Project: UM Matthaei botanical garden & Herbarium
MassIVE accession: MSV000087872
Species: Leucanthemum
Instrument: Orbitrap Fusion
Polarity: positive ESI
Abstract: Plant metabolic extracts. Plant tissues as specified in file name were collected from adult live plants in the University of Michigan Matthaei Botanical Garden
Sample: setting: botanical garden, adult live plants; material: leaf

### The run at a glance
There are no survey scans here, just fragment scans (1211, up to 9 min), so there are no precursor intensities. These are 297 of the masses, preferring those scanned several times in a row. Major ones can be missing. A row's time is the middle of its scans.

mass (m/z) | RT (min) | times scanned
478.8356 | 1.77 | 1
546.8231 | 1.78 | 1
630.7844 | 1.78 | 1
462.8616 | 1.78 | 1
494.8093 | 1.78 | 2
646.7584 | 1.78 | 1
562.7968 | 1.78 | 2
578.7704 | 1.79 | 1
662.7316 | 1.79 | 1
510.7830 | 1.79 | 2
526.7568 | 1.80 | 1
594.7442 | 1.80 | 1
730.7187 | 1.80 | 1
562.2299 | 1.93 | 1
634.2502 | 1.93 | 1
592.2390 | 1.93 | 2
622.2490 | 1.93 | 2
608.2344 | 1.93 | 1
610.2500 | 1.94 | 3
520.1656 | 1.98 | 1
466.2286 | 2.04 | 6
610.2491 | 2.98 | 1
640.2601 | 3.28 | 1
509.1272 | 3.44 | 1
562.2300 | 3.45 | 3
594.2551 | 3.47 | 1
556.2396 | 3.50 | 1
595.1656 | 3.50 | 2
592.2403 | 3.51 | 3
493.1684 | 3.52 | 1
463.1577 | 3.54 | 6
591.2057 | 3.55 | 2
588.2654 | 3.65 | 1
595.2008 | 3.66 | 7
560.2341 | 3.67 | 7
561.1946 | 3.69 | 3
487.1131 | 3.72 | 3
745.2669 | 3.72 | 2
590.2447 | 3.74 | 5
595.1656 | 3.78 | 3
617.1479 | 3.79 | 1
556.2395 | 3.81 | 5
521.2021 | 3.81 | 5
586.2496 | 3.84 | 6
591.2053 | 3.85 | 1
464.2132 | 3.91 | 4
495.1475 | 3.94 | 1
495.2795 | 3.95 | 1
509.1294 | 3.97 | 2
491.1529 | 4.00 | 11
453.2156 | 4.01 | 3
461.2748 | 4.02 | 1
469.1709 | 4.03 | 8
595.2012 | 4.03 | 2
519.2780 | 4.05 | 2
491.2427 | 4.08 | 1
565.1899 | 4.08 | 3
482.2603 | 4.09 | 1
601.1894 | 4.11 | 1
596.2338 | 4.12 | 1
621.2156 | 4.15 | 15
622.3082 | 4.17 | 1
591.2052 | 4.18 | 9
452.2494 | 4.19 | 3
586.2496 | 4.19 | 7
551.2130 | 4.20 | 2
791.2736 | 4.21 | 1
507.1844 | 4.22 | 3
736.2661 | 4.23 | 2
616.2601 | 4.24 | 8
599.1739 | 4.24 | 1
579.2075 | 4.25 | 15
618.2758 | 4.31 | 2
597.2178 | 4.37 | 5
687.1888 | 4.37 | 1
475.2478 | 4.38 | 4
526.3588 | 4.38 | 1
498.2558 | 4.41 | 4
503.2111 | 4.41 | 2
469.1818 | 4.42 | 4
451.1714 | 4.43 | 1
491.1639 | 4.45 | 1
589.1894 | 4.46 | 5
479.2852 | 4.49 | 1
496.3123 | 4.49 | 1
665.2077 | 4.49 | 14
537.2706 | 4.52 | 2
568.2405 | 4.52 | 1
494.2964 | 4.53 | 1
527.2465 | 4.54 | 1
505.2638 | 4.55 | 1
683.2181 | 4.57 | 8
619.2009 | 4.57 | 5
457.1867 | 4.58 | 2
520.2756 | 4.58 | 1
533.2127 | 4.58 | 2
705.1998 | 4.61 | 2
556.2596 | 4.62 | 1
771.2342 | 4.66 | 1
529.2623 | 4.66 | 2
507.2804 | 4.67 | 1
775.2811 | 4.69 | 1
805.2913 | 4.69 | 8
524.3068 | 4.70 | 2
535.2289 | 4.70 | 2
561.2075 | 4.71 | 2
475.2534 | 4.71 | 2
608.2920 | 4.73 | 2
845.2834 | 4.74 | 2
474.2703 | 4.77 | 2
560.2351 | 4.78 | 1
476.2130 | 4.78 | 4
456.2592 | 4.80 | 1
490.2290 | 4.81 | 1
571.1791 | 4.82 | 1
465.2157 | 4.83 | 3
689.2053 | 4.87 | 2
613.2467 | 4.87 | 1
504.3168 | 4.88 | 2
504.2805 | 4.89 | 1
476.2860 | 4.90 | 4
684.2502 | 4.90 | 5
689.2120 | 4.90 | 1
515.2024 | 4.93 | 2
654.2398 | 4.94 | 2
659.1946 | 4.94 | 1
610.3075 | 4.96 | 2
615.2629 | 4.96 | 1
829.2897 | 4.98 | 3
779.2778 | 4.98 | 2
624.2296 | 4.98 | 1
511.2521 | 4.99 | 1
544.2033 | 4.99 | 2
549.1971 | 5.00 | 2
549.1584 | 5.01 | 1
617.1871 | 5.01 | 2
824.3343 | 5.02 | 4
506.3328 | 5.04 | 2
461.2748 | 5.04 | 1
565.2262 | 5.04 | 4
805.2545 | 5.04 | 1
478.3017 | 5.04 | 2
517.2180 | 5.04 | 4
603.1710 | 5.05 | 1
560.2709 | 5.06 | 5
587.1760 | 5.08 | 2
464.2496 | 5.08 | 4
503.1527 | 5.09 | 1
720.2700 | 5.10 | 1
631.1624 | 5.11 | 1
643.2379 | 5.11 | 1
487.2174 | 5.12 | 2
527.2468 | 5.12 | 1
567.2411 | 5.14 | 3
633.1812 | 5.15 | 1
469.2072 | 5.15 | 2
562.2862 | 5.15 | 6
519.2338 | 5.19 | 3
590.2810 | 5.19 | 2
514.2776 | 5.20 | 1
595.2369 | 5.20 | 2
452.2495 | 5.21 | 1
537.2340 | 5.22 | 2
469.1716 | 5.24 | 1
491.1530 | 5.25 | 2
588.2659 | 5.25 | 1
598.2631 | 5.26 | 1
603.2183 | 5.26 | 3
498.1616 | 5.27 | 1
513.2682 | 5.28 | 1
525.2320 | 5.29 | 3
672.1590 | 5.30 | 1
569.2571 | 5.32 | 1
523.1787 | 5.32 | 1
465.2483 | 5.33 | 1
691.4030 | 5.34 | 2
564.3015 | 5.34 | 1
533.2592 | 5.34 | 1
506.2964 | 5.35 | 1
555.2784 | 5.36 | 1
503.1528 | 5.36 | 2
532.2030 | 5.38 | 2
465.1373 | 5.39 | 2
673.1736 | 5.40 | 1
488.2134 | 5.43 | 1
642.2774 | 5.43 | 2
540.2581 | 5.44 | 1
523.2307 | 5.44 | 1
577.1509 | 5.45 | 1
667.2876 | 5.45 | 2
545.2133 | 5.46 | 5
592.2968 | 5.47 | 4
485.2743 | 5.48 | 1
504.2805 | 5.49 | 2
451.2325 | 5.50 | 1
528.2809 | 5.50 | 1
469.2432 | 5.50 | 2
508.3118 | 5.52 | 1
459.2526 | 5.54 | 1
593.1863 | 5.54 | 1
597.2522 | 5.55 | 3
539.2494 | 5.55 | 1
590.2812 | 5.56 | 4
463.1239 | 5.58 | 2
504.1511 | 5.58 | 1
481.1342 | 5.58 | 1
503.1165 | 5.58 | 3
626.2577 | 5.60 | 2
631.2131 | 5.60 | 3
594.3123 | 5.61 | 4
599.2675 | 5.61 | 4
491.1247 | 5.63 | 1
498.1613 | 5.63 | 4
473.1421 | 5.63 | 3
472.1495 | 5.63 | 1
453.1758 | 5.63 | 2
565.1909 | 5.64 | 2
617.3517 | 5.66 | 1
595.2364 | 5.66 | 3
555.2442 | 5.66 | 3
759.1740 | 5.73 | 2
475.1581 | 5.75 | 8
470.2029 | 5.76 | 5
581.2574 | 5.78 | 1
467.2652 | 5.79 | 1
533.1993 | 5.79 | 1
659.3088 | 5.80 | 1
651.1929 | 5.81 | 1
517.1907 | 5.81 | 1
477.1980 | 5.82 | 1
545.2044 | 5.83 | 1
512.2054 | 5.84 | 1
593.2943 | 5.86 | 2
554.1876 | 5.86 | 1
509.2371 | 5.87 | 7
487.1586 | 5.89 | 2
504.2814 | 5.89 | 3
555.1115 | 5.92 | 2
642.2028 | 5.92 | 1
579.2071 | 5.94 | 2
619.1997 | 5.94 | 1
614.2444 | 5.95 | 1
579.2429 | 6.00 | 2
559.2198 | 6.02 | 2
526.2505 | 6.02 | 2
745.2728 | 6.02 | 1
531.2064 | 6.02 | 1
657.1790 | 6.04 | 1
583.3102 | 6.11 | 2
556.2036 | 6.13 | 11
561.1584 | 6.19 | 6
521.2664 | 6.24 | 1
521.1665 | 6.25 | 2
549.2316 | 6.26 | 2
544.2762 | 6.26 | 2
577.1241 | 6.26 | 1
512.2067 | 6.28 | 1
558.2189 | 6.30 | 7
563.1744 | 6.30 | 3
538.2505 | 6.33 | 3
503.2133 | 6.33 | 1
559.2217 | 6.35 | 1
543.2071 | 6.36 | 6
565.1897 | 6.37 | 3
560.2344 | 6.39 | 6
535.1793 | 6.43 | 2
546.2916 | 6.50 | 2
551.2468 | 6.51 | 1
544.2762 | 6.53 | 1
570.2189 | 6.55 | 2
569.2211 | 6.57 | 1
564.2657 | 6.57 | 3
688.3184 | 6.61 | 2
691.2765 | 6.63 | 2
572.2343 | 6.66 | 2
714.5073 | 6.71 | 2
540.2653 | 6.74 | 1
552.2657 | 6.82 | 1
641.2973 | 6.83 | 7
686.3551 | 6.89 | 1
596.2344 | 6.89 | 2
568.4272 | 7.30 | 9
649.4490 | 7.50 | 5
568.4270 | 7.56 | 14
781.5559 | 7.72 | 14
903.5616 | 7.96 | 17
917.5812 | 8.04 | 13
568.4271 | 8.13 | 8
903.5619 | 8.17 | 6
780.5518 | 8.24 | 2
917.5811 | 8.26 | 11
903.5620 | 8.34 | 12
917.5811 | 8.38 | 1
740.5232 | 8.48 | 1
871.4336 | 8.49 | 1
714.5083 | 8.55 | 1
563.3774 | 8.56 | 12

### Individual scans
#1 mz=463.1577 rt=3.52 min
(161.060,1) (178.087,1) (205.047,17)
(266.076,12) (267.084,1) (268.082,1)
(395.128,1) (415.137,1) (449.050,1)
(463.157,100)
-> [M+Na]+ of C21H28O10; best candidate, uncertain: COc1cc(C(O)C(CO)Oc2c(OC)cc(C(O)C(O)CO)cc2OC)ccc1O.
Possible structures for C21H28O10 [M+Na]+ (probability): COc1cc(C(O)C(CO)Oc2c(OC)cc(C(O)C(O)CO)cc2OC)ccc1O, p=0.60 | other, p=0.40
Annotated peaks: 463.157 = precursor | 415.137 = C20H24NaO8+ (CH4O2 lost) | 267.084 = C11H16NaO6+ | 266.076 = C11H15NaO6+• | 205.047 = C9H10NaO4+ | 161.060 = C10H9O2+

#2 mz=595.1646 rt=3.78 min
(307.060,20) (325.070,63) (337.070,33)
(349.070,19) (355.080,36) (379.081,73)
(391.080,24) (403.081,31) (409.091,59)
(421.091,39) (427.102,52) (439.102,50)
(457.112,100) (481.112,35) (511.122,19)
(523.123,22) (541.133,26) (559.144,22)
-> C27H30O15, seen as [M+H]+. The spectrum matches Vicenin 2, O=c1cc(-c2ccc(O)cc2)oc2c(C3OC(CO)C(O)C(O)C3O)c(O)c(C3OC(CO)C(O)C(O)C3O)c(O)c12 (MSI level 2). Regioisomers cannot be ruled out by MS2.
Annotated peaks: 559.144 = C27H27O13+ (2 H2O lost) | 541.133 = C27H25O12+ (3 H2O lost) | 523.123 = C27H23O11+ | 511.122 = C26H23O11+ | 481.112 = C25H21O10+ | 457.112 = C23H21O10+ | 427.102 = C22H19O9+ | 355.080 = C19H15O7+ | 337.070 = C19H13O6+ | 325.070 = C18H13O6+ | 307.060 = C18H11O5+

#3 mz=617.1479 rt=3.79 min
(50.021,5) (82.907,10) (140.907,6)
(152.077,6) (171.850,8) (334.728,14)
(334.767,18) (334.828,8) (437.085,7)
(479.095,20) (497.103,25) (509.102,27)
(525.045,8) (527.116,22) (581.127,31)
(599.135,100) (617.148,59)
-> Comes out with scan 2, and together they fit one molecule, C27H30O15, as [M+H]+ there and [M+Na]+ here. From this scan alone: [M+Na]+ of C27H30O15; probably Saponarin, O=c1cc(-c2ccc(O)cc2)oc2cc(OC3OC(CO)C(O)C(O)C3O)c(C3OC(CO)C(O)C(O)C3O)c(O)c12 or a near isomer. This scan alone may not settle the call.
Possible structures for C27H30O15 [M+Na]+ (probability): Saponarin, O=c1cc(-c2ccc(O)cc2)oc2cc(OC3OC(CO)C(O)C(O)C3O)c(C3OC(CO)C(O)C(O)C3O)c(O)c12, p=0.35 | other, p=0.65
Annotated peaks: 617.148 = precursor | 599.135 = C27H28NaO14+ (H2O lost) | 527.116 = C24H24NaO12+ (C3H6O3 lost) | 479.095 = C23H20NaO10+ | 437.085 = C21H18NaO9+

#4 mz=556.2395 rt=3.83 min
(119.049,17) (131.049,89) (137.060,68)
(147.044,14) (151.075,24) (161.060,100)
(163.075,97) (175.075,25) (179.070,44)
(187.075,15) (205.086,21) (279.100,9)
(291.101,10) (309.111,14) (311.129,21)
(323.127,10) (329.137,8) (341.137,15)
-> [M+NH4]+ of C26H34O12; a weak lead is COc1cc(C(OC2OC(CO)C(O)C(O)C2O)C(CO)Oc2ccc(C=CCO)cc2OC)ccc1O or something close to it.
Annotated peaks: 329.137 = C19H21O5+ | 291.101 = C19H15O3+ | 279.100 = C18H15O3+ | 205.086 = C12H13O3+ | 187.075 = C12H11O2+ | 179.070 = C10H11O3+ | 175.075 = C11H11O2+ | 163.075 = C10H11O2+ | 161.060 = C10H9O2+ | 151.075 = C9H11O2+ | 147.044 = C9H7O2+ | 137.060 = C8H9O2+ | 131.049 = C9H7O+ | 119.049 = C8H7O+

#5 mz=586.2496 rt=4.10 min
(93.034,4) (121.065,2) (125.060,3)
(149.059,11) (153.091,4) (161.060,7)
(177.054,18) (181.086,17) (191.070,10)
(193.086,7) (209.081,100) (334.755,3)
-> [M+NH4]+ of C27H36O13; a weak lead is Citrusin B, COc1cc(C(O)C(CO)Oc2c(OC)cc(C=CCO)cc2OC)ccc1OC1OC(CO)C(O)C(O)C1O or something close to it.
Possible structures for C27H36O13 [M+NH4]+ (probability): Citrusin B, COc1cc(C(O)C(CO)Oc2c(OC)cc(C=CCO)cc2OC)ccc1OC1OC(CO)C(O)C(O)C1O, p=0.30 | Guaiacylglycerol beta-sinapyl ether 7-O-glucoside, COc1cc(C(OC2OC(CO)C(O)C(O)C2O)C(CO)Oc2c(OC)cc(C=CCO)cc2OC)ccc1O, p=0.11 | COc1cc(C(O)C(CO)Oc2c(OC)cc(C=CCOC3OC(CO)C(O)C(O)C3O)cc2OC)ccc1O, p=0.03 | other, p=0.56
Annotated peaks: 209.081 = C11H13O4+ | 193.086 = C11H13O3+ | 191.070 = C11H11O3+ | 181.086 = C10H13O3+ | 177.054 = C10H9O3+ | 161.060 = C10H9O2+ | 153.091 = C9H13O2+ | 149.059 = C9H9O2+ | 93.034 = C6H5O+

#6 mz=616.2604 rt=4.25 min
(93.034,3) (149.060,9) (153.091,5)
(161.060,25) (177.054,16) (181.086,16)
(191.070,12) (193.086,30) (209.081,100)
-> [M+NH4]+ of C28H38O14; a weak lead is COc1cc(C=CCO)cc(OC)c1OC(CO)C(O)c1cc(OC)c(OC2OC(CO)C(O)C(O)C2O)c(OC)c1 or something close to it. Likely class: Lignan glycosides.
Possible structures for C28H38O14 [M+NH4]+ (probability): COc1cc(C=CCO)cc(OC)c1OC(CO)C(O)c1cc(OC)c(OC2OC(CO)C(O)C(O)C2O)c(OC)c1, p=0.11 | COc1cc(C(O)C(COC2OC(CO)C(O)C(O)C2O)Oc2c(OC)cc(C=CCO)cc2OC)cc(OC)c1O, p=0.09 | COc1cc(C(O)C(CO)Oc2c(OC)cc(C=CCOC3OC(CO)C(O)C(O)C3O)cc2OC)cc(OC)c1O, p=0.04 | COc1cc(C(O)C(COC2C(O)OC(CO)C(O)C2O)Oc2c(OC)cc(C=CCO)cc2OC)cc(OC)c1O, p=0.03 | other, p=0.73
Annotated peaks: 209.081 = C11H13O4+ | 193.086 = C11H13O3+ | 191.070 = C11H11O3+ | 181.086 = C10H13O3+ | 177.054 = C10H9O3+ | 161.060 = C10H9O2+ | 153.091 = C9H13O2+ | 149.060 = C9H9O2+

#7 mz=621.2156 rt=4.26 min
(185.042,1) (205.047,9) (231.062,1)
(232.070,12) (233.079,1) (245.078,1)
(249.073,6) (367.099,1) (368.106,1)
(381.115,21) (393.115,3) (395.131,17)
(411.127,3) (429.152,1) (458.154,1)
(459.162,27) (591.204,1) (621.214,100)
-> C28H38NaO14+; most likely C28H38O14 as [M+Na]+. No structure assigned.
Possible structures for C28H38O14 [M+Na]+ (probability): COc1cc(C=CCO)cc(OC)c1OC(CO)C(O)c1cc(OC)c(OC2OC(CO)C(O)C(O)C2O)c(OC)c1, p=0.44 | COc1cc(C(O)C(COC2OC(CO)C(O)C(O)C2O)Oc2c(OC)cc(CC=CO)cc2OC)cc(OC)c1O, p=0.04 | COc1cc(OC(CO)C(O)c2cc(OC)c(OC3OC(CO)C(O)C(O)C3O)c(OC)c2)c(OC)cc1C=CCO, p=0.04 | other, p=0.48
Annotated peaks: 621.214 = precursor | 591.204 = C27H36NaO13+ (CH2O lost) | 459.162 = C22H28NaO9+ | 411.127 = C17H24NaO10+ | 395.131 = C17H24NaO9+ | 393.115 = C17H22NaO9+ | 381.115 = C16H22NaO9+ | 367.099 = C15H20NaO9+ | 249.073 = C11H14NaO5+ | 233.079 = C11H14NaO4+ | 232.070 = C11H13NaO4+• | 205.047 = C9H10NaO4+

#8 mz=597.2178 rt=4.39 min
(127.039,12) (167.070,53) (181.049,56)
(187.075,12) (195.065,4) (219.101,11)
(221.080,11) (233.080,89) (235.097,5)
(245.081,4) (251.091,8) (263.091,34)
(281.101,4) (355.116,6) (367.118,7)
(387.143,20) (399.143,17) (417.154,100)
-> [M+H]+ of C28H36O14; a weak lead is COc1cc(C(=O)C2COC(c3cc(OC)c(OC4OC(CO)C(O)C(O)C4O)c(OC)c3)C2CO)cc(OC)c1O or something close to it.
Annotated peaks: 417.154 = C22H25O8+ | 399.143 = C22H23O7+ | 387.143 = C21H23O7+ | 355.116 = C20H19O6+ | 281.101 = C14H17O6+ | 263.091 = C14H15O5+ | 251.091 = C13H15O5+ | 245.081 = C14H13O4+ | 235.097 = C13H15O4+ | 233.080 = C13H13O4+ | 221.080 = C12H13O4+ | 219.101 = C13H15O3+ | 195.065 = C10H11O4+ | 187.075 = C12H11O2+ | 181.049 = C9H9O4+ | 167.070 = C9H11O3+ | 127.039 = C6H7O3+

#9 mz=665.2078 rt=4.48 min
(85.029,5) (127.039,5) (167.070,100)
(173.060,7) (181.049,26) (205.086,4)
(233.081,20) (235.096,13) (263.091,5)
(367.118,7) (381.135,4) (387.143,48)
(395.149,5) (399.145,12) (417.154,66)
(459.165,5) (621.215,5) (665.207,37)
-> C31H37O16+; most likely C31H36O16 as [M+H]+. No structure assigned. Likely class: Lignan glycosides.
Annotated peaks: 665.207 = precursor | 459.165 = C24H27O9+ | 417.154 = C22H25O8+ | 399.145 = C22H23O7+ | 395.149 = C23H23O6+ | 387.143 = C21H23O7+ | 367.118 = C21H19O6+ | 263.091 = C14H15O5+ | 235.096 = C13H15O4+ | 233.081 = C13H13O4+ | 205.086 = C12H13O3+ | 181.049 = C9H9O4+ | 173.060 = C11H9O2+ | 167.070 = C9H11O3+ | 127.039 = C6H7O3+ | 85.029 = C4H5O2+

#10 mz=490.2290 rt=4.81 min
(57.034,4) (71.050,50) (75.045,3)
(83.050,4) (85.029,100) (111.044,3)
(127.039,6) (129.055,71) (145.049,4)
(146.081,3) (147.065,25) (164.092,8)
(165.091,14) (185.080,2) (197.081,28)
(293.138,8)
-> [M+NH4]+ of C22H32O11; a weak lead is Eugenol rutinoside, C=CCc1ccc(OC2OC(COC3OC(C)C(O)C(O)C3O)C(O)C(O)C2O)c(OC)c1 or something close to it.
Possible structures for C22H32O11 [M+NH4]+ (probability): Eugenol rutinoside, C=CCc1ccc(OC2OC(COC3OC(C)C(O)C(O)C3O)C(O)C(O)C2O)c(OC)c1, p=0.35 | other, p=0.65
Annotated peaks: 293.138 = C16H21O5+ | 197.081 = C10H13O4+ | 165.091 = C10H13O2+ | 164.092 = C6H14NO4+ | 147.065 = C6H11O4+ | 129.055 = C6H9O3+ | 127.039 = C6H7O3+ | 85.029 = C4H5O2+ | 83.050 = C5H7O+ | 71.050 = C4H7O+

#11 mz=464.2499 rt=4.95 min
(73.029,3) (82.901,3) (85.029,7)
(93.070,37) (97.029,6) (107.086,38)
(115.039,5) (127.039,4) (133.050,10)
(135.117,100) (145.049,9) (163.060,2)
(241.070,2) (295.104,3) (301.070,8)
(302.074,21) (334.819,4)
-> [M+NH4]+ of C21H34O10. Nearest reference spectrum [(1S,5R)-6,6-Dimethylbicyclo[3.1.1]hept-2-en-2-yl]methyl 6-O-alpha-L-arabinopyranosyl-beta-D-glucopyranoside, CC1(C)C2CC=C(COC3OC(COC4OCC(O)C(O)C4O)C(O)C(O)C3O)C1C2; the fit is partial, so an isomer is as likely. The spectrum does not separate it from CC1(C)C2CC=C(COC3OC(COC4OCC(O)(CO)C4O)C(O)C(O)C3O)C1C2.
Annotated peaks: 295.104 = C11H19O9+ | 241.070 = C11H13O6+ | 163.060 = C6H11O5+ | 145.049 = C6H9O4+ | 135.117 = C10H15+ | 133.050 = C5H9O4+ | 127.039 = C6H7O3+ | 115.039 = C5H7O3+ | 107.086 = C8H11+ | 97.029 = C5H5O2+ | 93.070 = C7H9+ | 85.029 = C4H5O2+ | 73.029 = C3H5O2+

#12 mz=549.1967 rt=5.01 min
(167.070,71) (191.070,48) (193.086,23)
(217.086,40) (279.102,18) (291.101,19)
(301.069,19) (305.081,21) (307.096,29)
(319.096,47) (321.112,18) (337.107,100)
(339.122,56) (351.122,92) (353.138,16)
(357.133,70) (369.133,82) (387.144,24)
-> [M+H]+ of C27H32O12; a weak lead is COc1cc(C2Oc3c(OC)cc(C=CC=O)cc3C2COC2OC(CO)C(O)C(O)C2O)cc(OC)c1O or something close to it.
Possible structures for C27H32O12 [M+H]+ (probability): COc1cc(C2Oc3c(OC)cc(C=CC=O)cc3C2COC2OC(CO)C(O)C(O)C2O)cc(OC)c1O, p=0.29 | other, p=0.71
Annotated peaks: 387.144 = C21H23O7+ | 369.133 = C21H21O6+ | 357.133 = C20H21O6+ | 353.138 = C21H21O5+ | 351.122 = C21H19O5+ | 339.122 = C20H19O5+ | 337.107 = C20H17O5+ | 321.112 = C20H17O4+ | 307.096 = C19H15O4+ | 291.101 = C19H15O3+ | 279.102 = C18H15O3+ | 217.086 = C13H13O3+ | 193.086 = C11H13O3+ | 191.070 = C11H11O3+ | 167.070 = C9H11O3+

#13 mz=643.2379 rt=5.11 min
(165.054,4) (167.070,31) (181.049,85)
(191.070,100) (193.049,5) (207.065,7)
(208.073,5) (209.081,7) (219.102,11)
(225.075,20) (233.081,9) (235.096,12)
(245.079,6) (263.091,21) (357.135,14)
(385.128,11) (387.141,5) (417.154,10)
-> HDPP-syringaresinol, C33H38O13, [M+H]+, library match (level 2). SMILES COc1cc(C(=O)C(CO)Oc2c(OC)cc(C3OCC4C(c5cc(OC)c(O)c(OC)c5)OCC34)cc2OC)cc(OC)c1O No standard was run, so an isomer is possible.
Annotated peaks: 417.154 = C22H25O8+ | 385.128 = C21H21O7+ | 357.135 = C20H21O6+ | 263.091 = C14H15O5+ | 235.096 = C13H15O4+ | 233.081 = C13H13O4+ | 225.075 = C11H13O5+ (*C(CO)C(=O)c1cc(OC)c(O)c(OC)c1) | 219.102 = C13H15O3+ | 209.081 = C11H13O4+ | 207.065 = C11H11O4+ | 191.070 = C11H11O3+ | 181.049 = C9H9O4+ (*C(=O)c1cc(OC)c(O)c(OC)c1) | 167.070 = C9H11O3+ | 165.054 = C9H9O3+

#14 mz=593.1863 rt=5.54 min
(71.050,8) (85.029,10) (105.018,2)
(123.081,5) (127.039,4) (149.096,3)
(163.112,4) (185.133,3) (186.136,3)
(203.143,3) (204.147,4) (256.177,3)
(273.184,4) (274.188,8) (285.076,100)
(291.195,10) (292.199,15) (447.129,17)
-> [M+H]+ of C28H32O14; a weak lead is Acacetin-7-O-rutinoside, COc1ccc(-c2cc(=O)c3c(O)cc(OC4OC(COC5OC(C)C(O)C(O)C5O)C(O)C(O)C4O)cc3o2)cc1 or something close to it.
Annotated peaks: 447.129 = C22H23O10+ | 291.195 = C18H27O3+ | 285.076 = C16H13O5+ | 127.039 = C6H7O3+ | 123.081 = C8H11O+ | 85.029 = C4H5O2+ | 71.050 = C4H7O+

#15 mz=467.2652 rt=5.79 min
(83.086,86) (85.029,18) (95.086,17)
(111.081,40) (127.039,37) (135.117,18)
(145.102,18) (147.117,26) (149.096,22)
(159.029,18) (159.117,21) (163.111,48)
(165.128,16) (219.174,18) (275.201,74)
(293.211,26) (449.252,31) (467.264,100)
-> [M+H]+ of C25H38O8; a weak lead is Androsterone glucuronide, CC12CCC3C(CCC4CC(OC5OC(C(=O)O)C(O)C(O)C5O)CCC43C)C1CCC2=O or something close to it. Likely class: Steroids and steroid derivatives.
Possible structures for C25H38O8 [M+H]+ (probability): Androsterone glucuronide, CC12CCC3C(CCC4CC(OC5OC(C(=O)O)C(O)C(O)C5O)CCC43C)C1CCC2=O, p=0.34 | other, p=0.66
Annotated peaks: 467.264 = precursor | 449.252 = C25H37O7+ (H2O lost) | 293.211 = C18H29O3+ | 275.201 = C18H27O2+ | 219.174 = C15H23O+ | 165.128 = C11H17O+ | 163.111 = C11H15O+ | 159.117 = C12H15+ | 159.029 = C6H7O5+ | 149.096 = C10H13O+ | 147.117 = C11H15+ | 145.102 = C11H13+ | 135.117 = C10H15+ | 127.039 = C6H7O3+ | 111.081 = C7H11O+ | 95.086 = C7H11+ | 85.029 = C4H5O2+ | 83.086 = C6H11+

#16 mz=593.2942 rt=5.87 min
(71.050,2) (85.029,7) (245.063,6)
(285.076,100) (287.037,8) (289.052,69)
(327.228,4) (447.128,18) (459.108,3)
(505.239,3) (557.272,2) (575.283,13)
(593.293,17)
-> [M+Na]+ of C29H46O11; a weak lead is C=C1C(OC2OC(COC(=O)CC(=O)O)C(O)C(O)C2O)CC2C(C)(C)C(O)CCC2(C)C1CCC(C)=CCO or something close to it. Likely class: Prenol lipids.
Possible structures for C29H46O11 [M+Na]+ (probability): C=C1C(OC2OC(COC(=O)CC(=O)O)C(O)C(O)C2O)CC2C(C)(C)C(O)CCC2(C)C1CCC(C)=CCO, p=0.36 | other, p=0.64
Annotated peaks: 593.293 = precursor | 575.283 = C29H44NaO10+ (H2O lost) | 327.228 = C20H32NaO2+ | 289.052 = C9H14NaO9+ | 287.037 = C9H12NaO9+ | 285.076 = C16H13O5+ | 245.063 = C8H14NaO7+ | 85.029 = C4H5O2+

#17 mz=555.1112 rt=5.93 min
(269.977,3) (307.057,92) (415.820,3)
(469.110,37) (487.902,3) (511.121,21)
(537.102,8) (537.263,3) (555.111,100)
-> [M+Na]+ of C25H24O13; probably Biochanin A 7-(6-malonylglucoside), COc1ccc(-c2coc3cc(OC4OC(COC(=O)CC(=O)O)C(O)C(O)C4O)cc(O)c3c2=O)cc1 or a near isomer.
Possible structures for C25H24O13 [M+Na]+ (probability): Biochanin A 7-(6-malonylglucoside), COc1ccc(-c2coc3cc(OC4OC(COC(=O)CC(=O)O)C(O)C(O)C4O)cc(O)c3c2=O)cc1, p=0.11 | COc1ccc(-c2cc(=O)c3c(O)cc(OC4OC(COC(=O)CC(=O)O)C(O)C(O)C4O)cc3o2)cc1, p=0.07 | other, p=0.82
Annotated peaks: 555.111 = precursor | 537.102 = C25H22NaO12+ (H2O lost) | 511.121 = C24H24NaO11+ (CO2 lost) | 469.110 = C22H22NaO10+ (C3H2O3 lost) | 307.057 = C16H12NaO5+

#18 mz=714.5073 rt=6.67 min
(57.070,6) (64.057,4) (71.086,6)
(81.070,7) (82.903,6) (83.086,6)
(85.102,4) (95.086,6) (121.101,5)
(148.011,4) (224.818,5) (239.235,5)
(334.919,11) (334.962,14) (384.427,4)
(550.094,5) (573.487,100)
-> [M+H]+ of PE 34:3, C39H72NO8P (rule-based lipid annotation).
Annotated peaks: 573.487 = C37H65O4+ | 121.101 = C9H13+ | 95.086 = C7H11+ | 83.086 = C6H11+ | 81.070 = C6H9+ | 71.086 = C5H11+ | 57.070 = C4H9+

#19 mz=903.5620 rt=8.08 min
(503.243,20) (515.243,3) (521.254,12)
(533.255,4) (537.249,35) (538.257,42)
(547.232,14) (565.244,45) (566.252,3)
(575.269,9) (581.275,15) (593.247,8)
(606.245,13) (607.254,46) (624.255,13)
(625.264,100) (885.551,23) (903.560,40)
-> [M+H]+ of C55H74N4O7; a weak lead is C=Cc1c(C)c2cc3nc(c4c5nc(cc6[nH]c(cc1[nH]2)c(C)c6CC)C(C)=C5C(=O)OC4(O)C(=O)OC)C(CCC(=O)OCC=C(C)CCCC(C)CCCC(C)CCCC(C)C)C3C or something close to it.
Annotated peaks: 903.560 = precursor | 885.551 = C55H73N4O6+ (H2O lost) | 625.264 = C35H37N4O7+ | 624.255 = C35H36N4O7+• | 607.254 = C35H35N4O6+ | 606.245 = C35H34N4O6+• | 581.275 = C34H37N4O5+ | 575.269 = C35H35N4O4+ | 565.244 = C33H33N4O5+ | 537.249 = C32H33N4O4+

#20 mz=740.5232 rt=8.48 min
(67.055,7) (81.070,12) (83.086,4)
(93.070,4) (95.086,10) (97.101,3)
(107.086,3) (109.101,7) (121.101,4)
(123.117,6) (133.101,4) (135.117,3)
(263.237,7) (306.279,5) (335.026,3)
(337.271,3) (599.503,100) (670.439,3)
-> Lipid: PE 36:4 (C41H74NO8P, [M+H]+). Only the total of carbons and double bonds is known.
Annotated peaks: 599.503 = C39H67O4+ | 306.279 = C20H36NO+ | 263.237 = C18H31O+ | 123.117 = C9H15+ | 109.101 = C8H13+ | 95.086 = C7H11+ | 93.070 = C7H9+ | 81.070 = C6H9+ | 67.055 = C5H7+

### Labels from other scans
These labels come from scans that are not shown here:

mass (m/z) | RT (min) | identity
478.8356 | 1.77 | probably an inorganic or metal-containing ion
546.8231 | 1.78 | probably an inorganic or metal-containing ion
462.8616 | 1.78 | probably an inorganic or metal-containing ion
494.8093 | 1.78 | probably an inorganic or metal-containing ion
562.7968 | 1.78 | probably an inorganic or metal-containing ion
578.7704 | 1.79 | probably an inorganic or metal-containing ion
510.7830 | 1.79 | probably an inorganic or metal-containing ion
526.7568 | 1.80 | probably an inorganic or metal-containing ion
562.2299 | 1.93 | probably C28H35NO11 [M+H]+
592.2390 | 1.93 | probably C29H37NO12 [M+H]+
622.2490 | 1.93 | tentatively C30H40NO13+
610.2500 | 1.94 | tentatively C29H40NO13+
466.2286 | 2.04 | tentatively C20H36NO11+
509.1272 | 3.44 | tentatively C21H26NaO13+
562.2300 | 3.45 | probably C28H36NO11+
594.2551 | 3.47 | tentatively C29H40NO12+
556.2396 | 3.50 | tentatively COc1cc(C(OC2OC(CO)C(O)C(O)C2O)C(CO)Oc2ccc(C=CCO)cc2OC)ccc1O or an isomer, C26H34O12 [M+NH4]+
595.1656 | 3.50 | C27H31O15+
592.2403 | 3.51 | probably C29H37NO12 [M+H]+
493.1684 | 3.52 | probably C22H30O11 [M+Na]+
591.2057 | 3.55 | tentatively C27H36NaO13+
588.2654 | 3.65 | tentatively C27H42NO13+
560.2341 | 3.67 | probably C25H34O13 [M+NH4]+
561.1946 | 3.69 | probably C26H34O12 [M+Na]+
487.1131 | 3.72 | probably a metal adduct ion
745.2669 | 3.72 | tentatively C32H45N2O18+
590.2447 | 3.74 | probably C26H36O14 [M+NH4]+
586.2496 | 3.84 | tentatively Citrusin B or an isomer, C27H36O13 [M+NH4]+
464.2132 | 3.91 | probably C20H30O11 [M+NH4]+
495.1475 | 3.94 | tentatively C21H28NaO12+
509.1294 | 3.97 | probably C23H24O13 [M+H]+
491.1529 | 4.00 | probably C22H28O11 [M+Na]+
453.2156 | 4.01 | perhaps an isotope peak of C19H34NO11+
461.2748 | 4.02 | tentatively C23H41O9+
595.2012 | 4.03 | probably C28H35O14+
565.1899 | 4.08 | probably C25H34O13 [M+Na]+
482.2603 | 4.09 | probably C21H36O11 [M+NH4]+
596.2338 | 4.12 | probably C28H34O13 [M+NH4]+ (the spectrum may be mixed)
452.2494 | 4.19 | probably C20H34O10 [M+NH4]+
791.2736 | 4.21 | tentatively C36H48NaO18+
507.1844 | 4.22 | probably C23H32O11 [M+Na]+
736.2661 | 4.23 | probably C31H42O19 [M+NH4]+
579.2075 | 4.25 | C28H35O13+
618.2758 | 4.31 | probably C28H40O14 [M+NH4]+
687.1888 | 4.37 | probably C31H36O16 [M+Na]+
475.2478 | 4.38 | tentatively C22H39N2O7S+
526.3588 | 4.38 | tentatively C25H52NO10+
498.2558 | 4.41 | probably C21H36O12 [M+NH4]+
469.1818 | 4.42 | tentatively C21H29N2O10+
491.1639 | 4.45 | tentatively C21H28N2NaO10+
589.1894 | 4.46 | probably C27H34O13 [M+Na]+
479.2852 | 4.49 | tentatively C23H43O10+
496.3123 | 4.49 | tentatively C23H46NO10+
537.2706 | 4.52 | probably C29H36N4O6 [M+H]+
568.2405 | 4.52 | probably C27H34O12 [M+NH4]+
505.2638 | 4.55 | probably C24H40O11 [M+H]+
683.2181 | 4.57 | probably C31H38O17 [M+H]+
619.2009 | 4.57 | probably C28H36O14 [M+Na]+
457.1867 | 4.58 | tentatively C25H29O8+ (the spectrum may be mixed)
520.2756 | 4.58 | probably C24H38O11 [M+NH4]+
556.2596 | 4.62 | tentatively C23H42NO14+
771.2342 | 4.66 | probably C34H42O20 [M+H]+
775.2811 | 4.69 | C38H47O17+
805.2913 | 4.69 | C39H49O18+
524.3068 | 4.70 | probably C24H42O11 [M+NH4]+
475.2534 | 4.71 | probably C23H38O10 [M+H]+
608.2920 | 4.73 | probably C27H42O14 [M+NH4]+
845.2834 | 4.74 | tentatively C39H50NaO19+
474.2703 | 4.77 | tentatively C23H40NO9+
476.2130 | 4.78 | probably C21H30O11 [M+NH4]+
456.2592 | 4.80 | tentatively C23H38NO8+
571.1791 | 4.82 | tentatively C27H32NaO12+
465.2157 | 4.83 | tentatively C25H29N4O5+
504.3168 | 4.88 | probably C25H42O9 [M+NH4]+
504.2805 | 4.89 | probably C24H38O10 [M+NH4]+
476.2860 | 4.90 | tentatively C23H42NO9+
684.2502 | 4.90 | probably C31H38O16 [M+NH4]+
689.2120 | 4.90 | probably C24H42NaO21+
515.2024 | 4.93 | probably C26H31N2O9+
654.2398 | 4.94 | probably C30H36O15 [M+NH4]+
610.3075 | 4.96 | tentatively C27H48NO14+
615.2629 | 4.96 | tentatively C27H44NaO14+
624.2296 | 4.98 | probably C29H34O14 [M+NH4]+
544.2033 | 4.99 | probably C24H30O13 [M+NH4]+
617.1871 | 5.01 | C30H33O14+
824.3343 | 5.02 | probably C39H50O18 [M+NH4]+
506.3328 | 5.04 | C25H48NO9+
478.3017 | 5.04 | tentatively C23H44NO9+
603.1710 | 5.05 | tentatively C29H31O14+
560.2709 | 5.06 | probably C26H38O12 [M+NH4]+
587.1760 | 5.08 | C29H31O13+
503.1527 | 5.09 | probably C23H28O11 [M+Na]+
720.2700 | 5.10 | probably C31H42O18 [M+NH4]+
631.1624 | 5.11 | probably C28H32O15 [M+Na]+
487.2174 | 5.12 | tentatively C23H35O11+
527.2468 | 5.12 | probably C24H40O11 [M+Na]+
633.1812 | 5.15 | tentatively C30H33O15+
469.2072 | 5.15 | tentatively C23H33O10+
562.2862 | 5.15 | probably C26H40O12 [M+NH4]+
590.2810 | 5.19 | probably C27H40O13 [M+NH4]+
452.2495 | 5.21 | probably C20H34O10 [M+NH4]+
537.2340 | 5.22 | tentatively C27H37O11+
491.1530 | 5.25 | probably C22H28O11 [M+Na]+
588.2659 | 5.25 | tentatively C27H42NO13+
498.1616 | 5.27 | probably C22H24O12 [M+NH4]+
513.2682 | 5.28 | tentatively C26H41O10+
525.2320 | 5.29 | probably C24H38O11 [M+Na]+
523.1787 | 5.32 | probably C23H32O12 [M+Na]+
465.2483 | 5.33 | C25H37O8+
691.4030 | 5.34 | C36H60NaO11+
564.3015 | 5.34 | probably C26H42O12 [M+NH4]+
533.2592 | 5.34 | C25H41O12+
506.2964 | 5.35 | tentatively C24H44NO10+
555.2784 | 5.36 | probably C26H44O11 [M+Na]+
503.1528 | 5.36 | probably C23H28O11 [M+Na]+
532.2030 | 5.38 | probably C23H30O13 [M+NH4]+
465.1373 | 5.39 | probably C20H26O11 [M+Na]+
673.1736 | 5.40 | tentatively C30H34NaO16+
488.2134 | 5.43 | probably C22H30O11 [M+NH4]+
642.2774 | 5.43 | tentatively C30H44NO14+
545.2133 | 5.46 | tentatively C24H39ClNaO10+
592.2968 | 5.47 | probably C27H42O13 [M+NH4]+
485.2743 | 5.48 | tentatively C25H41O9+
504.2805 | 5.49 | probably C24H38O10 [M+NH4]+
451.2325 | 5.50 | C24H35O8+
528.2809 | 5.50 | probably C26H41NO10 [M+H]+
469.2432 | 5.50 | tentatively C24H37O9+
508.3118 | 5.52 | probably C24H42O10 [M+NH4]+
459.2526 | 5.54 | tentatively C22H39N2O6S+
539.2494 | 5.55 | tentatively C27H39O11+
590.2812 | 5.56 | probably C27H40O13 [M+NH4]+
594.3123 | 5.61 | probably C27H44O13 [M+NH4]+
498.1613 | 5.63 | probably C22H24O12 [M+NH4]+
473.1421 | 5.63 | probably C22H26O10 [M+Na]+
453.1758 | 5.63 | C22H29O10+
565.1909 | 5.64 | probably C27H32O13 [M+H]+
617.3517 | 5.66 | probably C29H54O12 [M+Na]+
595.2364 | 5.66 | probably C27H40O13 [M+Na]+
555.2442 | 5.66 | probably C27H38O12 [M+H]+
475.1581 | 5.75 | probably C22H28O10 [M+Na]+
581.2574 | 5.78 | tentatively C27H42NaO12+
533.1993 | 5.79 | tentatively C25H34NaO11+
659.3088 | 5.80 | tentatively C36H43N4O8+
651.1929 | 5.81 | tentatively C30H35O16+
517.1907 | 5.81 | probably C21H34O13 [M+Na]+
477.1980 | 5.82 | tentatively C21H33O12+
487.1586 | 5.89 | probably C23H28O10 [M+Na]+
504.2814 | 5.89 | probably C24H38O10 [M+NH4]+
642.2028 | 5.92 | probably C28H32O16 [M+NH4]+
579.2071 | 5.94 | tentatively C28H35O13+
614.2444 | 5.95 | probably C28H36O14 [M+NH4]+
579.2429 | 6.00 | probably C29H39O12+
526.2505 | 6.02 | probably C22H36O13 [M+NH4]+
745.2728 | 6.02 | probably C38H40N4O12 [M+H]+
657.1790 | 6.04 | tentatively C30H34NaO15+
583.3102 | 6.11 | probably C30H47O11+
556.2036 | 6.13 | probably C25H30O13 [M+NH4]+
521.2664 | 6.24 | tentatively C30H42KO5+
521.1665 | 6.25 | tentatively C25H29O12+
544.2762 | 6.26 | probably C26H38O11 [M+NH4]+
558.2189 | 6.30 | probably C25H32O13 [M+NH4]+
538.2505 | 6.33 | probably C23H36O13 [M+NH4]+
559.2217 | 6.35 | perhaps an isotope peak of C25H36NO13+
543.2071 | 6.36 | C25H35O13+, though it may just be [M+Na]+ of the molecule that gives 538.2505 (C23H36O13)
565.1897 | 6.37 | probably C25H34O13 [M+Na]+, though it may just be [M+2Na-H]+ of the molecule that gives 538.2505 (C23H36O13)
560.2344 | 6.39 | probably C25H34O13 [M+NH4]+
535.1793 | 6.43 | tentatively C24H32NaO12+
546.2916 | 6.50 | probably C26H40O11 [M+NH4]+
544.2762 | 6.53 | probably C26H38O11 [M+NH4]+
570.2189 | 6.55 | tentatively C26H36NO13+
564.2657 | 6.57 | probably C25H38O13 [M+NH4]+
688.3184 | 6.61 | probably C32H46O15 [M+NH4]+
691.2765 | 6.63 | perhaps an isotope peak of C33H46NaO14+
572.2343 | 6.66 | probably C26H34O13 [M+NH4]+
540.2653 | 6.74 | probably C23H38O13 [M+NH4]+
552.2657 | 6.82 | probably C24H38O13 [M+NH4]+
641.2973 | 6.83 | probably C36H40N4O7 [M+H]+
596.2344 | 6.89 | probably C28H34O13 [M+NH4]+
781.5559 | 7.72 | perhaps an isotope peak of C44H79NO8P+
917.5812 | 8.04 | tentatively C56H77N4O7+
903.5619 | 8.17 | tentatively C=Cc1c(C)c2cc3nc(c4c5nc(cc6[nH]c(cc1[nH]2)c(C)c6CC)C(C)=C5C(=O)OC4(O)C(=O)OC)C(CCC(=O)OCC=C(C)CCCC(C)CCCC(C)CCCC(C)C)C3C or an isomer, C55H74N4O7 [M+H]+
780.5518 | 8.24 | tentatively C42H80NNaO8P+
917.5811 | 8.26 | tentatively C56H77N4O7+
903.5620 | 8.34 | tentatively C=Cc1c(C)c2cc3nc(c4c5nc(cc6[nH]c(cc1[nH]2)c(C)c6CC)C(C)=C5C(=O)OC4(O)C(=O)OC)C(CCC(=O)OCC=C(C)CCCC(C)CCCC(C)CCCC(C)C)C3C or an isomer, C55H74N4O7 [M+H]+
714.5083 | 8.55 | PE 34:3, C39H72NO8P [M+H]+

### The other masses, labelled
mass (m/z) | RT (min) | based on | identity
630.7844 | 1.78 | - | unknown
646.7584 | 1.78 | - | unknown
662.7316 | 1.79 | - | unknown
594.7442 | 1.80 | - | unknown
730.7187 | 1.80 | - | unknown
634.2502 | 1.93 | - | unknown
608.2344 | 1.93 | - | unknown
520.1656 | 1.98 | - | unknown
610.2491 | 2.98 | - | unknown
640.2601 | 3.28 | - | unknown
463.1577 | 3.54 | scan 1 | tentatively COc1cc(C(O)C(CO)Oc2c(OC)cc(C(O)C(O)CO)cc2OC)ccc1O, C21H28O10 [M+Na]+
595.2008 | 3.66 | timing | probably [M+Na]+ of the molecule that gives 590.2447 (C26H36O14)
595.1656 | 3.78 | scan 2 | putatively Vicenin 2, C27H30O15 [M+H]+
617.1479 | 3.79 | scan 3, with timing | likely Saponarin or an isomer, C27H30O15 [M+Na]+, though it may just be [M+Na]+ of the molecule that gives 595.1656 (putatively Vicenin 2)
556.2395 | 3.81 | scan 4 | tentatively COc1cc(C(OC2OC(CO)C(O)C(O)C2O)C(CO)Oc2ccc(C=CCO)cc2OC)ccc1O or an isomer, C26H34O12 [M+NH4]+
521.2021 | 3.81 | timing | probably [M+H-H2O]+ of the molecule that gives 556.2395 (C26H34O12)
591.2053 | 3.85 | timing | probably [M+Na]+ of the molecule that gives 586.2496 (tentatively Citrusin B or an isomer)
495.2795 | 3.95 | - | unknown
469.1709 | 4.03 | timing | probably [M+H]+ of the molecule that gives 491.1529 (C22H28O11)
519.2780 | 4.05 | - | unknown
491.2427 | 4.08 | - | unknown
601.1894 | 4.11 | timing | probably [M+Na]+ of the molecule that gives 596.2338 (C28H34O13)
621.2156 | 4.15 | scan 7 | probably C28H38O14 [M+Na]+
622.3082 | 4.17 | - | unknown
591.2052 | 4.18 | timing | probably [M+Na]+ of the molecule that gives 586.2496 (tentatively Citrusin B or an isomer)
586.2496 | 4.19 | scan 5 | tentatively Citrusin B or an isomer, C27H36O13 [M+NH4]+
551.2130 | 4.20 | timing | probably [M+H-H2O]+ of the molecule that gives 586.2496 (tentatively Citrusin B or an isomer)
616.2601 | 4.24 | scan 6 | tentatively COc1cc(C=CCO)cc(OC)c1OC(CO)C(O)c1cc(OC)c(OC2OC(CO)C(O)C(O)C2O)c(OC)c1 or an isomer, C28H38O14 [M+NH4]+
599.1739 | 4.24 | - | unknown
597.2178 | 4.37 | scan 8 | tentatively COc1cc(C(=O)C2COC(c3cc(OC)c(OC4OC(CO)C(O)C(O)C4O)c(OC)c3)C2CO)cc(OC)c1O or an isomer, C28H36O14 [M+H]+
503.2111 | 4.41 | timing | probably [M+Na]+ of the molecule that gives 498.2558 (C21H36O12)
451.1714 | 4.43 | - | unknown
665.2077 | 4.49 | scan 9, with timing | probably [M+H-H2O]+ of the molecule that gives 683.2181 (C31H38O17)
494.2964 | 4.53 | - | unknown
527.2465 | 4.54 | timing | probably [M+Na]+ of the molecule that gives 505.2638 (C24H40O11)
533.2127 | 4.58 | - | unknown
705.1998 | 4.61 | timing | probably [M+Na]+ of the molecule that gives 683.2181 (C31H38O17)
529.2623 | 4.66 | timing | probably [M+Na]+ of the molecule that gives 524.3068 (C24H42O11)
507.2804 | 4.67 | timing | probably [M+H]+ of the molecule that gives 524.3068 (C24H42O11)
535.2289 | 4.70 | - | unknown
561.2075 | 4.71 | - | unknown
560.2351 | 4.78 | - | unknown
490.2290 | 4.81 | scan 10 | tentatively Eugenol rutinoside or an isomer, C22H32O11 [M+NH4]+
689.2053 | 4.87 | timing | probably [M+Na]+ of the molecule that gives 684.2502 (C31H38O16)
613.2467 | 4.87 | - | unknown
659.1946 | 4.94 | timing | probably [M+Na]+ of the molecule that gives 654.2398 (C30H36O15)
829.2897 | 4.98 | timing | probably [M+Na]+ of the molecule that gives 824.3343 (C39H50O18)
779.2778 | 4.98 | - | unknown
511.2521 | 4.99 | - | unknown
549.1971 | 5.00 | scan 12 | tentatively COc1cc(C2Oc3c(OC)cc(C=CC=O)cc3C2COC2OC(CO)C(O)C(O)C2O)cc(OC)c1O or an isomer, C27H32O12 [M+H]+
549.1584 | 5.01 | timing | probably [M+Na]+ of the molecule that gives 544.2033 (C24H30O13)
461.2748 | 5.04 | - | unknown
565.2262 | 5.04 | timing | probably [M+Na]+ of the molecule that gives 560.2709 (C26H38O12)
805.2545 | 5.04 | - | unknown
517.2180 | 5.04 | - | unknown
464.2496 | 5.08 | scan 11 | tentatively [(1S,5R)-6,6-Dimethylbicyclo[3.1.1]hept-2-en-2-yl]methyl 6-O-alpha-L-arabinopyranosyl-beta-D-glucopyranoside or an isomer, C21H34O10 [M+NH4]+
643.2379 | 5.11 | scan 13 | putatively HDPP-syringaresinol, C33H38O13 [M+H]+
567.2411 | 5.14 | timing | probably [M+Na]+ of the molecule that gives 562.2862 (C26H40O12)
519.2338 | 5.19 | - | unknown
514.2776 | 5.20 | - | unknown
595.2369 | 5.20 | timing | probably [M+Na]+ of the molecule that gives 590.2810 (C27H40O13)
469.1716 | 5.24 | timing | probably [M+H]+ of the molecule that gives 491.1530 (C22H28O11)
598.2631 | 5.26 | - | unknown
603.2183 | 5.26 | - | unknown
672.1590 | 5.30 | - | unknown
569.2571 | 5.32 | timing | probably [M+Na]+ of the molecule that gives 564.3015 (C26H42O12)
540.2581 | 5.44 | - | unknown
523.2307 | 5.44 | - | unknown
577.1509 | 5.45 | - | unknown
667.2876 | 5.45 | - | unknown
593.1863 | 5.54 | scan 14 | tentatively Acacetin-7-O-rutinoside or an isomer, C28H32O14 [M+H]+
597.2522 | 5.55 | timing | probably [M+Na]+ of the molecule that gives 592.2968 (C27H42O13)
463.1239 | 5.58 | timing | probably [M+H-H2O]+ of the molecule that gives 498.1613 (C22H24O12)
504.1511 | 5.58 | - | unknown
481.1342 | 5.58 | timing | probably [M+H]+ of the molecule that gives 498.1613 (C22H24O12)
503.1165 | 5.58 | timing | probably [M+Na]+ of the molecule that gives 498.1613 (C22H24O12)
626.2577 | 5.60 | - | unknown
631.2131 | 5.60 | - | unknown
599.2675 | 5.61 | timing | probably [M+Na]+ of the molecule that gives 594.3123 (C27H44O13)
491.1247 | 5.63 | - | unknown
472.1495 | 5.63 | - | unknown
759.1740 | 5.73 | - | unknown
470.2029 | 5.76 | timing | probably [M+NH4]+ of the molecule that gives 475.1581 (C22H28O10)
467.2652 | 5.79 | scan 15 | tentatively Androsterone glucuronide or an isomer, C25H38O8 [M+H]+
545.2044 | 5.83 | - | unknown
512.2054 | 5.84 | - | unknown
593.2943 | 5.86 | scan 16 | tentatively C=C1C(OC2OC(COC(=O)CC(=O)O)C(O)C(O)C2O)CC2C(C)(C)C(O)CCC2(C)C1CCC(C)=CCO or an isomer, C29H46O11 [M+Na]+
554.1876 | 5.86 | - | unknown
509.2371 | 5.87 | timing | probably [M+Na]+ of the molecule that gives 504.2814 (C24H38O10)
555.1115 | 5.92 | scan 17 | likely Biochanin A 7-(6-malonylglucoside) or an isomer, C25H24O13 [M+Na]+
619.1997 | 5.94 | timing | probably [M+Na]+ of the molecule that gives 614.2444 (C28H36O14)
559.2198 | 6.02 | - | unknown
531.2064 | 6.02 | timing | probably [M+Na]+ of the molecule that gives 526.2505 (C22H36O13)
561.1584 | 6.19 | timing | probably [M+Na]+ of the molecule that gives 556.2036 (C25H30O13)
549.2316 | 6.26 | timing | probably [M+Na]+ of the molecule that gives 544.2762 (C26H38O11)
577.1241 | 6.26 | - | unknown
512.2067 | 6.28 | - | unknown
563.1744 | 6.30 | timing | probably [M+Na]+ of the molecule that gives 558.2189 (C25H32O13)
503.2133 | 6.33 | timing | probably [M+H-H2O]+ of the molecule that gives 538.2505 (C23H36O13)
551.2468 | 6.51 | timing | probably [M+Na]+ of the molecule that gives 546.2916 (C26H40O11)
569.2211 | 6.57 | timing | probably [M+Na]+ of the molecule that gives 564.2657 (C25H38O13)
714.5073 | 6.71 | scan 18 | PE 34:3, C39H72NO8P [M+H]+
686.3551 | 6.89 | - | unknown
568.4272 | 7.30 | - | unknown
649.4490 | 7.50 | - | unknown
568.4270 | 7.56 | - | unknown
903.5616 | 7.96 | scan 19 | tentatively C=Cc1c(C)c2cc3nc(c4c5nc(cc6[nH]c(cc1[nH]2)c(C)c6CC)C(C)=C5C(=O)OC4(O)C(=O)OC)C(CCC(=O)OCC=C(C)CCCC(C)CCCC(C)CCCC(C)C)C3C or an isomer, C55H74N4O7 [M+H]+
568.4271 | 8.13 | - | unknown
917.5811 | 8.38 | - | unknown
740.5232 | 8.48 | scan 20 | PE 36:4, C41H74NO8P [M+H]+
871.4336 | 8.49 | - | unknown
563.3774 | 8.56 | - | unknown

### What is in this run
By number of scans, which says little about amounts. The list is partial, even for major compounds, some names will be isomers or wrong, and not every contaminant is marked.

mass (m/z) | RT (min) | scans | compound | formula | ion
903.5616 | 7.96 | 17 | tentatively C=Cc1c(C)c2cc3nc(c4c5nc(cc6[nH]c(cc1[nH]2)c(C)c6CC)C(C)=C5C(=O)OC4(O)C(=O)OC)C(CCC(=O)OCC=C(C)CCCC(C)CCCC(C)CCCC(C)C)C3C or an isomer | C55H74N4O7 | [M+H]+
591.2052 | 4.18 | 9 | tentatively Citrusin B or an isomer | C27H36O13 | probably [M+Na]+
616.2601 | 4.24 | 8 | tentatively COc1cc(C=CCO)cc(OC)c1OC(CO)C(O)c1cc(OC)c(OC2OC(CO)C(O)C(O)C2O)c(OC)c1 or an isomer | C28H38O14 | [M+NH4]+
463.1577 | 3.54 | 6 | tentatively COc1cc(C(O)C(CO)Oc2c(OC)cc(C(O)C(O)CO)cc2OC)ccc1O | C21H28O10 | [M+Na]+
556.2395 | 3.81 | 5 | tentatively COc1cc(C(OC2OC(CO)C(O)C(O)C2O)C(CO)Oc2ccc(C=CCO)cc2OC)ccc1O or an isomer | C26H34O12 | [M+NH4]+
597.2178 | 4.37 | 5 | tentatively COc1cc(C(=O)C2COC(c3cc(OC)c(OC4OC(CO)C(O)C(O)C4O)c(OC)c3)C2CO)cc(OC)c1O or an isomer | C28H36O14 | [M+H]+
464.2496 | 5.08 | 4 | tentatively [(1S,5R)-6,6-Dimethylbicyclo[3.1.1]hept-2-en-2-yl]methyl 6-O-alpha-L-arabinopyranosyl-beta-D-glucopyranoside or an isomer | C21H34O10 | [M+NH4]+
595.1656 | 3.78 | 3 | putatively Vicenin 2 | C27H30O15 | [M+H]+
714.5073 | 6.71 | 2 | PE 34:3 | C39H72NO8P | [M+H]+
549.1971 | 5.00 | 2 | tentatively COc1cc(C2Oc3c(OC)cc(C=CC=O)cc3C2COC2OC(CO)C(O)C(O)C2O)cc(OC)c1O or an isomer | C27H32O12 | [M+H]+
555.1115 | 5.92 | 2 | likely Biochanin A 7-(6-malonylglucoside) or an isomer | C25H24O13 | [M+Na]+
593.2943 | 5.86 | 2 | tentatively C=C1C(OC2OC(COC(=O)CC(=O)O)C(O)C(O)C2O)CC2C(C)(C)C(O)CCC2(C)C1CCC(C)=CCO or an isomer | C29H46O11 | [M+Na]+
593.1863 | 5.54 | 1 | tentatively Acacetin-7-O-rutinoside or an isomer | C28H32O14 | [M+H]+
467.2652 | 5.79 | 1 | tentatively Androsterone glucuronide or an isomer | C25H38O8 | [M+H]+
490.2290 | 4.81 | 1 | tentatively Eugenol rutinoside or an isomer | C22H32O11 | [M+NH4]+
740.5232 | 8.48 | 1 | PE 36:4 | C41H74NO8P | [M+H]+
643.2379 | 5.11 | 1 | putatively HDPP-syringaresinol | C33H38O13 | [M+H]+